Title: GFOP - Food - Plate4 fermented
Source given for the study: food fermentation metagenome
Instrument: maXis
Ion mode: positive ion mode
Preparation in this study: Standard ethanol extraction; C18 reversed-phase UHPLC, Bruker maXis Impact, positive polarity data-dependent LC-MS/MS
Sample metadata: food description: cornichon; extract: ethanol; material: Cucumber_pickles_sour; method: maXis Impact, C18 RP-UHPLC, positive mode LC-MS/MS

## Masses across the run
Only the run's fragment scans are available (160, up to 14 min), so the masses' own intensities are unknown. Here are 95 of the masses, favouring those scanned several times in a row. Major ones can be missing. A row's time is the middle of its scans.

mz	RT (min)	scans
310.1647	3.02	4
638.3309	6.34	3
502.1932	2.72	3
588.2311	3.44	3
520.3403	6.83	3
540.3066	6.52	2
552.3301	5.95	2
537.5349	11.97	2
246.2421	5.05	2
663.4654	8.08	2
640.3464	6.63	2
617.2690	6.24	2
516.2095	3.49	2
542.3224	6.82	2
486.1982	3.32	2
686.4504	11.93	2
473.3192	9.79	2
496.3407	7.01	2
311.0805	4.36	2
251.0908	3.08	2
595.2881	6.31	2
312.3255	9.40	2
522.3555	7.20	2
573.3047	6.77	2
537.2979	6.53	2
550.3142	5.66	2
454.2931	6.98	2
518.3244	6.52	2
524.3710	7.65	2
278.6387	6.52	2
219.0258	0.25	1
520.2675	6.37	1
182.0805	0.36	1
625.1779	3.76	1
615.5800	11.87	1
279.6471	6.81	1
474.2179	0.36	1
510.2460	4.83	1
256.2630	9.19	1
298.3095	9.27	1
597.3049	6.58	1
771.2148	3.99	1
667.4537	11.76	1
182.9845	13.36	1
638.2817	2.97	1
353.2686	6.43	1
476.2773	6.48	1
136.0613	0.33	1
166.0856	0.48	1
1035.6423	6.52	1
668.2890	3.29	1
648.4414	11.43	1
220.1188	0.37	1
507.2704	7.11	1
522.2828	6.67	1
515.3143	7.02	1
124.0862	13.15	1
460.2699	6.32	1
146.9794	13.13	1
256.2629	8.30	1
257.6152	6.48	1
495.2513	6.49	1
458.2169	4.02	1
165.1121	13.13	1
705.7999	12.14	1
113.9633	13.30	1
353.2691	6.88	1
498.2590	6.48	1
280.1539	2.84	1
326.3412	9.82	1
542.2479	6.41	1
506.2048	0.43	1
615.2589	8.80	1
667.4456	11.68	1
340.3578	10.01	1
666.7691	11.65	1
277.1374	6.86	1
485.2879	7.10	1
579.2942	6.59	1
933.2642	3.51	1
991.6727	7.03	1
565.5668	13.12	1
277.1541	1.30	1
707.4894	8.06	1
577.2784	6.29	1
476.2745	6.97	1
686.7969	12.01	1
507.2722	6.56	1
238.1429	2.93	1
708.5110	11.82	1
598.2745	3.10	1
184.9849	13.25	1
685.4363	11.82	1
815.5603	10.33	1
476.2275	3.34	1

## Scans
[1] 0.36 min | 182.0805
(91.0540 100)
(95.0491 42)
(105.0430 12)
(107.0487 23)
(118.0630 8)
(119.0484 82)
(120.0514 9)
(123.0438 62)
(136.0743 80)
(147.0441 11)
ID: [M+H]+, C9H11NO3, NC(Cc1ccc(O)cc1)C(=O)O, Tyrosine [level 2]. (Carboxylic acids and derivatives).
Peak formulas, by exact mass: 91.0540 C7H7+ benzyl/tropylium; 95.0491 C6H7O+ (*c1ccc(O)cc1); 107.0487 C7H7O+ hydroxybenzyl; 119.0484 C8H7O+ loss of CH5NO2; 123.0438 C7H7O2+ loss of C2H5NO; 136.0743 C8H10NO+ tyrosine immonium; 147.0441 C9H7O2+ loss of H2O + NH3

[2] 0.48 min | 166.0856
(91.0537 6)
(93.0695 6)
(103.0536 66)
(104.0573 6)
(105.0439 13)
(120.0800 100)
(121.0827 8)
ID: Neutral formula C9H11NO2 ([M+H]+); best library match Phenylalanine, SMILES NC(Cc1ccccc1)C(=O)O. Belongs to Carboxylic acids and derivatives.
Peak formulas, by exact mass: 91.0537 C7H7+ benzyl/tropylium; 93.0695 C7H9+ (*Cc1ccccc1); 103.0536 C8H7+ loss of CH5NO2; 120.0800 C8H10N+ phenylalanine immonium

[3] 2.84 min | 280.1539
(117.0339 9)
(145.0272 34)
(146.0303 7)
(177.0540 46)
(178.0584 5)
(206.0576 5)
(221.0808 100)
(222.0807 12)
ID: Likely Feruloylcholine, COc1cc(C=CC(=O)OCC[N+](C)(C)C)ccc1O (C15H22NO4, [M]+). Estimated probability 0.77. Class: Cinnamic acids and derivatives.
Ranked candidates for C15H22NO4 [M]+: Feruloylcholine, COc1cc(C=CC(=O)OCC[N+](C)(C)C)ccc1O: 0.77; COc1ccc(C=CC(=O)OCC[N+](C)(C)C)cc1O: 0.05; not listed: 0.18
Peak formulas, by exact mass: 117.0339 C8H5O+; 145.0272 C9H5O2+; 177.0540 C10H9O3+ feruloyl acylium; 221.0808 C12H13O4+ (*CCOC(=O)C=Cc1ccc(O)c(OC)c1)

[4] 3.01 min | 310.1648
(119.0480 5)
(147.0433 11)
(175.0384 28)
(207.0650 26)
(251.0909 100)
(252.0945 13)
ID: Sinapine, C16H24NO5, [M]+, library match (level 2). SMILES COc1cc(C=CC(=O)OCC[N+](C)(C)C)cc(OC)c1O. Compound class: Phenylpropanoids and polyketides / Cinnamic acids and derivatives.
Peak formulas, by exact mass: 119.0480 C8H7O+; 147.0433 C9H7O2+ coumaroyl acylium; 207.0650 C11H11O4+ (*C(=O)C=Cc1cc(OC)c(O)c(OC)c1); 251.0909 C13H15O5+ (*CCOC(=O)C=Cc1cc(OC)c(O)c(OC)c1)

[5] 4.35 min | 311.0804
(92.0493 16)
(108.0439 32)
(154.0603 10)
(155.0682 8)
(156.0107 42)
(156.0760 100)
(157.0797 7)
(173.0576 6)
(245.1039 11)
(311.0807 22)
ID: Likely Sulfadimethoxine, COc1cc(NS(=O)(=O)c2ccc(N)cc2)nc(OC)n1 (C12H14N4O4S, [M+H]+). Estimated probability 0.79. Class: Benzene and substituted derivatives.
Ranked candidates for C12H14N4O4S [M+H]+: Sulfadimethoxine, COc1cc(NS(=O)(=O)c2ccc(N)cc2)nc(OC)n1: 0.79; sulphamoprine, COc1cc(OC)nc(NS(=O)(=O)c2ccc(N)cc2)n1: 0.09; Sulfadoxine, COc1ncnc(NS(=O)(=O)c2ccc(N)cc2)c1OC: 0.05; not listed: 0.07
Peak formulas, by exact mass: 92.0493 C6H6N+ (*c1ccc(N)cc1); 108.0439 C6H6NO+; 154.0603 C6H8N3O2+ (*Nc1cc(OC)nc(OC)n1); 156.0107 C6H6NO2S+ (*S(=O)(=O)c1ccc(N)cc1); 156.0760 C6H10N3O2+ (*Nc1cc(OC)nc(OC)n1); 245.1039 C12H13N4O2+ loss of H2O2S; 311.0807 C12H15N4O4S+ (precursor)

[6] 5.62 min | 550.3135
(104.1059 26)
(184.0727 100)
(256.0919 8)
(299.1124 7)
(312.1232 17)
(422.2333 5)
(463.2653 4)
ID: A weak lead: LPC 18:3;O2, C26H48NO9P, [M+H]+. Estimated probability 0.57.
Peak formulas, by exact mass: 104.1059 C5H14NO+; 184.0727 C5H15NO4P+; 256.0919 C8H19NO6P+

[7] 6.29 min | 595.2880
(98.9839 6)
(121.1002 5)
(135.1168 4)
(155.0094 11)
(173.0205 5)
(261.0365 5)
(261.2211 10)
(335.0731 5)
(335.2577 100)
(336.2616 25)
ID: Probably LPI 18:3, C27H47O12P, as [M+H]+. Estimated probability 0.78.
Peak formulas, by exact mass: 98.9839 H4O4P+; 121.1002 C9H13+; 135.1168 C10H15+; 155.0094 C3H8O5P+; 173.0205 C3H10O6P+; 261.0365 C6H14O9P+; 261.2211 C18H29O+; 335.0731 C9H20O11P+; 335.2577 C21H35O3+

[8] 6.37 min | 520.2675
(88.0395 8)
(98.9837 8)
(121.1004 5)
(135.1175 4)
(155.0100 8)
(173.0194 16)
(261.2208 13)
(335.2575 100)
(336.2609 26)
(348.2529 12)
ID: Probably LPS 18:3, C24H42NO9P, as [M+H]+. Estimated probability 0.76.
Peak formulas, by exact mass: 88.0395 C3H6NO2+; 98.9837 H4O4P+; 121.1004 C9H13+; 155.0100 C3H8O5P+; 173.0194 C3H10O6P+; 261.2208 C18H29O+; 335.2575 C21H35O3+; 348.2529 C21H34NO3+

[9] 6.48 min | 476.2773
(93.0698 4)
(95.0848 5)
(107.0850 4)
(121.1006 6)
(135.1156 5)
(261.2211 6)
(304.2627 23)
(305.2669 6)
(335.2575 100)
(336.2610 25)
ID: Level 3: LPE 18:3 | C23H42NO7P | [M+H]+.
Peak formulas, by exact mass: 93.0698 C7H9+; 95.0848 C7H11+; 107.0850 C8H11+; 121.1006 C9H13+; 135.1156 C10H15+; 261.2211 C18H29O+; 304.2627 C20H34NO+; 335.2575 C21H35O3+

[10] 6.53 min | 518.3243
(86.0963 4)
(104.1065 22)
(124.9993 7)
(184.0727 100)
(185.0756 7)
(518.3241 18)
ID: Level 3: LPC 18:3 | C26H48NO7P | [M+H]+. Double-bond position and branching are not determined.
Peak formulas, by exact mass: 86.0963 C5H12N+; 104.1065 C5H14NO+; 124.9993 C2H6O4P+; 184.0727 C5H15NO4P+; 518.3241 C26H49NO7P+ (precursor)

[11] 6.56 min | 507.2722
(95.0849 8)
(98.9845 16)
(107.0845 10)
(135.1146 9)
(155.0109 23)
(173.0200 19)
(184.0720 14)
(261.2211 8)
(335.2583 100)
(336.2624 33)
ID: Probably LPG 18:3, C24H43O9P, as [M+H]+. Estimated probability 0.75.
Peak formulas, by exact mass: 95.0849 C7H11+; 98.9845 H4O4P+; 107.0845 C8H11+; 173.0200 C3H10O6P+; 261.2211 C18H29O+; 335.2583 C21H35O3+

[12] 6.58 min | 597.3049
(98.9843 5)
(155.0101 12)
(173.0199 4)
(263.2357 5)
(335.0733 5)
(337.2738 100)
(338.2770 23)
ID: A weak lead: LPI 18:2, C27H49O12P, [M+H]+. Estimated probability 0.67.
Peak formulas, by exact mass: 98.9843 H4O4P+; 155.0101 C3H8O5P+; 173.0199 C3H10O6P+; 263.2357 C18H31O+; 335.0733 C9H20O11P+; 337.2738 C21H37O3+

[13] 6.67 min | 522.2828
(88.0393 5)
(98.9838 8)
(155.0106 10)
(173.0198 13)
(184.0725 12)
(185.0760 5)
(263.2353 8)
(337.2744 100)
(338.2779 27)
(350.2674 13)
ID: Probably LPS 18:2, C24H44NO9P, as [M+H]+. Estimated probability 0.72.
Peak formulas, by exact mass: 88.0393 C3H6NO2+; 98.9838 H4O4P+; 155.0106 C3H8O5P+; 173.0198 C3H10O6P+; 184.0725 C5H15NO4P+; 263.2353 C18H31O+; 337.2744 C21H37O3+; 350.2674 C21H36NO3+

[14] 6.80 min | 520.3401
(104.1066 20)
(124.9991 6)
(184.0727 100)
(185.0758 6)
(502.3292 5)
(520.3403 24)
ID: [M+H]+ of LPC 18:2, C26H50NO7P (rule-based lipid annotation).
Peak formulas, by exact mass: 104.1066 C5H14NO+; 124.9991 C2H6O4P+; 184.0727 C5H15NO4P+; 502.3292 C26H49NO6P+ loss of H2O; 520.3403 C26H51NO7P+ (precursor)

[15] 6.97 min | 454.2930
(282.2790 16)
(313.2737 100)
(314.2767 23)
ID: LPE 16:0, C21H44NO7P, [M+H]+; lysophosphatidylethanolamine by its class-specific fragments.
Peak formulas, by exact mass: 282.2790 C18H36NO+; 313.2737 C19H37O3+

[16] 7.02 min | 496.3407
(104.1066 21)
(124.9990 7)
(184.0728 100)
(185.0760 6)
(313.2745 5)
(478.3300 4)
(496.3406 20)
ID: LPC 16:0, C24H50NO7P, [M+H]+; lysophosphatidylcholine by its class-specific fragments.
Peak formulas, by exact mass: 104.1066 C5H14NO+; 124.9990 C2H6O4P+; 184.0728 C5H15NO4P+; 478.3300 C24H49NO6P+ loss of H2O; 496.3406 C24H51NO7P+ (precursor)

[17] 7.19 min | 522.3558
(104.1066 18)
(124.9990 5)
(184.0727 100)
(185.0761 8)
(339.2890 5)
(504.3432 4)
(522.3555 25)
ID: [M+H]+ of LPC 18:1, C26H52NO7P (rule-based lipid annotation).
Peak formulas, by exact mass: 104.1066 C5H14NO+; 124.9990 C2H6O4P+; 184.0727 C5H15NO4P+; 339.2890 C21H39O3+; 504.3432 C26H51NO6P+ loss of H2O; 522.3555 C26H53NO7P+ (precursor)

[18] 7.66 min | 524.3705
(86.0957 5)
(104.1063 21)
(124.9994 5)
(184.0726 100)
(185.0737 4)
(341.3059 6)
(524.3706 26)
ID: lysophosphatidylcholine; LPC 18:0; C26H54NO7P; [M+H]+.
Peak formulas, by exact mass: 86.0957 C5H12N+; 104.1063 C5H14NO+; 124.9994 C2H6O4P+; 184.0726 C5H15NO4P+; 524.3706 C26H55NO7P+ (precursor)

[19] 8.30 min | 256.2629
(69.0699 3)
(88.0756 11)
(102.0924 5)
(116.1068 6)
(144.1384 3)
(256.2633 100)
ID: [M+H]+ of C16H33NO; a weak lead is Palmitamide, CCCCCCCCCCCCCCCC(N)=O or something close to it. Estimated probability 0.53.
Ranked candidates for C16H33NO [M+H]+: Palmitamide, CCCCCCCCCCCCCCCC(N)=O: 0.32; 6-methyl-N-octylheptanamide, CCCCCCCCNC(=O)CCCCC(C)C: 0.04; not listed: 0.64
Peak formulas, by exact mass: 69.0699 C5H9+; 88.0756 C4H10NO+; 116.1068 C6H14NO+; 144.1384 C8H18NO+; 256.2633 C16H34NO+ (precursor)

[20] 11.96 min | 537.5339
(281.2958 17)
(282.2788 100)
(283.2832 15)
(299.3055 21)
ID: [M+H]+ of C34H68N2O2; a weak lead is N-[2-(hexadecanoylamino)ethyl]hexadecanamide, CCCCCCCCCCCCCCCC(=O)NCCNC(=O)CCCCCCCCCCCCCCC or something close to it. Estimated probability 0.68. Class: Fatty Acyls.
Peak formulas, by exact mass: 281.2958 C18H37N2+; 282.2788 C18H36NO+; 299.3055 C18H39N2O+

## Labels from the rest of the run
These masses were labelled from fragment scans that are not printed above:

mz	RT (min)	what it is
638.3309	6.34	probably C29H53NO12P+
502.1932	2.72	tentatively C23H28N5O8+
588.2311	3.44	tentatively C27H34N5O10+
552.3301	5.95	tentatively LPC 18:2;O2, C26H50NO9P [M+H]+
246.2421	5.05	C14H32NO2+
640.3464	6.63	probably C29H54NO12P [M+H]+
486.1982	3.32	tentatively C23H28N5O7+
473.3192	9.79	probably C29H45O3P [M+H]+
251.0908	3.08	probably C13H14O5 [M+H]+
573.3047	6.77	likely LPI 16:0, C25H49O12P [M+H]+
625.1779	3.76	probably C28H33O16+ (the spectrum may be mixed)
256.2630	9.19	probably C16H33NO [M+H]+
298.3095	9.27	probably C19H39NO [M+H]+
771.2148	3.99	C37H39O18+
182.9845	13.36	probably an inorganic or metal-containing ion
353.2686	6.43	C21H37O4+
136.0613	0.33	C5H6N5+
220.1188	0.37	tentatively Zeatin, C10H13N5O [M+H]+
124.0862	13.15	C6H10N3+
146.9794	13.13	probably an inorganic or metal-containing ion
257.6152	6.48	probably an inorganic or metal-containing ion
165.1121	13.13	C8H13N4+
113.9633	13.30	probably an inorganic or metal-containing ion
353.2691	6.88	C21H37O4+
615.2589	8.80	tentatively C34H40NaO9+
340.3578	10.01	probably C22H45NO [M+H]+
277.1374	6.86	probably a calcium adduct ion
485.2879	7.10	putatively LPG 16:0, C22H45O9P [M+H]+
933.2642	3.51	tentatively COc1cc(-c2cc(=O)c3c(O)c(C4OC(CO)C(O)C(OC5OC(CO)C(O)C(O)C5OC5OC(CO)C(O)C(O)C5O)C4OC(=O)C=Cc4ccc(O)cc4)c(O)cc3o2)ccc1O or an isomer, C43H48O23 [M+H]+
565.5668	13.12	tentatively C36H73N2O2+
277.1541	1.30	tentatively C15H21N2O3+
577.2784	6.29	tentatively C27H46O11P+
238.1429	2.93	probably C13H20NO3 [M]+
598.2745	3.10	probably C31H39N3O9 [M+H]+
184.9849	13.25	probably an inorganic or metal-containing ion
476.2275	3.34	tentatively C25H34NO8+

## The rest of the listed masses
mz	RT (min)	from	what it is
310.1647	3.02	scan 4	putatively Sinapine, C16H24NO5 [M]+
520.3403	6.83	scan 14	LPC 18:2, C26H50NO7P [M+H]+
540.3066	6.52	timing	probably [M+Na]+ of the molecule that gives 518.3244 (LPC 18:3)
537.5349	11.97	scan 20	tentatively N-[2-(hexadecanoylamino)ethyl]hexadecanamide or an isomer, C34H68N2O2 [M+H]+, usually a lab contaminant
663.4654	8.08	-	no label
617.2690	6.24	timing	probably [M+Na]+ of the molecule that gives 595.2881 (likely LPI 18:3)
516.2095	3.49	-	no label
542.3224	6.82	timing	probably [M+Na]+ of the molecule that gives 520.3403 (LPC 18:2)
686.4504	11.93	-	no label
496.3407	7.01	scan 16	LPC 16:0, C24H50NO7P [M+H]+
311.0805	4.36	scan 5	likely Sulfadimethoxine, C12H14N4O4S [M+H]+, often an added standard
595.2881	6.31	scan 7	likely LPI 18:3, C27H47O12P [M+H]+
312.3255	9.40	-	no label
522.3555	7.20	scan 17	LPC 18:1, C26H52NO7P [M+H]+
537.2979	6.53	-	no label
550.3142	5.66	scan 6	tentatively LPC 18:3;O2, C26H48NO9P [M+H]+
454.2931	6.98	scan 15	LPE 16:0, C21H44NO7P [M+H]+
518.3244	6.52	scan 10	LPC 18:3, C26H48NO7P [M+H]+
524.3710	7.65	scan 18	LPC 18:0, C26H54NO7P [M+H]+
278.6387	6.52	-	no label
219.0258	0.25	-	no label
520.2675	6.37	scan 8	likely LPS 18:3, C24H42NO9P [M+H]+
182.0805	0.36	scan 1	putatively Tyrosine, C9H11NO3 [M+H]+
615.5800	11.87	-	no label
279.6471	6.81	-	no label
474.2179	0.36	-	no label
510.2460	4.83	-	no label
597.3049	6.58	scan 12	tentatively LPI 18:2, C27H49O12P [M+H]+
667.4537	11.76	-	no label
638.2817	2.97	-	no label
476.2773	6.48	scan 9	LPE 18:3, C23H42NO7P [M+H]+
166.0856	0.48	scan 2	putatively Phenylalanine, C9H11NO2 [M+H]+
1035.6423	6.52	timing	probably [2M+H]+ of the molecule that gives 518.3244 (LPC 18:3)
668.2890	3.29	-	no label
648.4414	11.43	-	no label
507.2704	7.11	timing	probably [M+Na]+ of the molecule that gives 485.2879 (putatively LPG 16:0)
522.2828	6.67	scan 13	likely LPS 18:2, C24H44NO9P [M+H]+
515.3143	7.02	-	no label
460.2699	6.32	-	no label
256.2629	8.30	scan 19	tentatively Palmitamide or an isomer, C16H33NO [M+H]+, usually a lab contaminant
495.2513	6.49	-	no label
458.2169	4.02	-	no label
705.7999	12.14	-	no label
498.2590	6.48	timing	probably [M+Na]+ of the molecule that gives 476.2773 (LPE 18:3)
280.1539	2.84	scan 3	likely Feruloylcholine, C15H22NO4 [M]+
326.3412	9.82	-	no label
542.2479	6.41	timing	probably [M+Na]+ of the molecule that gives 520.2675 (likely LPS 18:3)
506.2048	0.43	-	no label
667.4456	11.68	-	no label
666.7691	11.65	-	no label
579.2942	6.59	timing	probably [M+H-H2O]+ of the molecule that gives 597.3049 (tentatively LPI 18:2)
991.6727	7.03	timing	probably [2M+H]+ of the molecule that gives 496.3407 (LPC 16:0)
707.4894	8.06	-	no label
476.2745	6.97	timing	probably [M+Na]+ of the molecule that gives 454.2931 (LPE 16:0)
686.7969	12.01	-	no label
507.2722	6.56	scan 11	likely LPG 18:3, C24H43O9P [M+H]+
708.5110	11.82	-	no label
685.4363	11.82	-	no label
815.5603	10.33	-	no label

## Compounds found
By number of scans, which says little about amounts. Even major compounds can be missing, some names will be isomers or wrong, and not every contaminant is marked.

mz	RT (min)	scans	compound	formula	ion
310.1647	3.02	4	putatively Sinapine	C16H24NO5	[M]+
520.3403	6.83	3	LPC 18:2	C26H50NO7P	[M+H]+
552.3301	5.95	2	tentatively LPC 18:2;O2	C26H50NO9P	[M+H]+
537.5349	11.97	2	tentatively N-[2-(hexadecanoylamino)ethyl]hexadecanamide or an isomer, usually a lab contaminant	C34H68N2O2	[M+H]+
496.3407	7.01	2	LPC 16:0	C24H50NO7P	[M+H]+
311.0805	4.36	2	likely Sulfadimethoxine, often an added standard	C12H14N4O4S	[M+H]+
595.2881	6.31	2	likely LPI 18:3	C27H47O12P	[M+H]+
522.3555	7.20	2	LPC 18:1	C26H52NO7P	[M+H]+
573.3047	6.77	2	likely LPI 16:0	C25H49O12P	[M+H]+
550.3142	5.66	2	tentatively LPC 18:3;O2	C26H48NO9P	[M+H]+
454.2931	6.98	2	LPE 16:0	C21H44NO7P	[M+H]+
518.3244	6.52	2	LPC 18:3	C26H48NO7P	[M+H]+
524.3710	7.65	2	LPC 18:0	C26H54NO7P	[M+H]+
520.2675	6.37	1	likely LPS 18:3	C24H42NO9P	[M+H]+
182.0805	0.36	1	putatively Tyrosine	C9H11NO3	[M+H]+
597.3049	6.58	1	tentatively LPI 18:2	C27H49O12P	[M+H]+
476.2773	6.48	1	LPE 18:3	C23H42NO7P	[M+H]+
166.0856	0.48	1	putatively Phenylalanine	C9H11NO2	[M+H]+
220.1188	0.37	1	tentatively Zeatin	C10H13N5O	[M+H]+
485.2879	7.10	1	putatively LPG 16:0	C22H45O9P	[M+H]+
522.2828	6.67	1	likely LPS 18:2	C24H44NO9P	[M+H]+
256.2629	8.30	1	tentatively Palmitamide or an isomer, usually a lab contaminant	C16H33NO	[M+H]+
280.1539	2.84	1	likely Feruloylcholine	C15H22NO4	[M]+
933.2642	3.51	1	tentatively COc1cc(-c2cc(=O)c3c(O)c(C4OC(CO)C(O)C(OC5OC(CO)C(O)C(O)C5OC5OC(CO)C(O)C(O)C5O)C4OC(=O)C=Cc4ccc(O)cc4)c(O)cc3o2)ccc1O or an isomer	C43H48O23	[M+H]+
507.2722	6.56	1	likely LPG 18:3	C24H43O9P	[M+H]+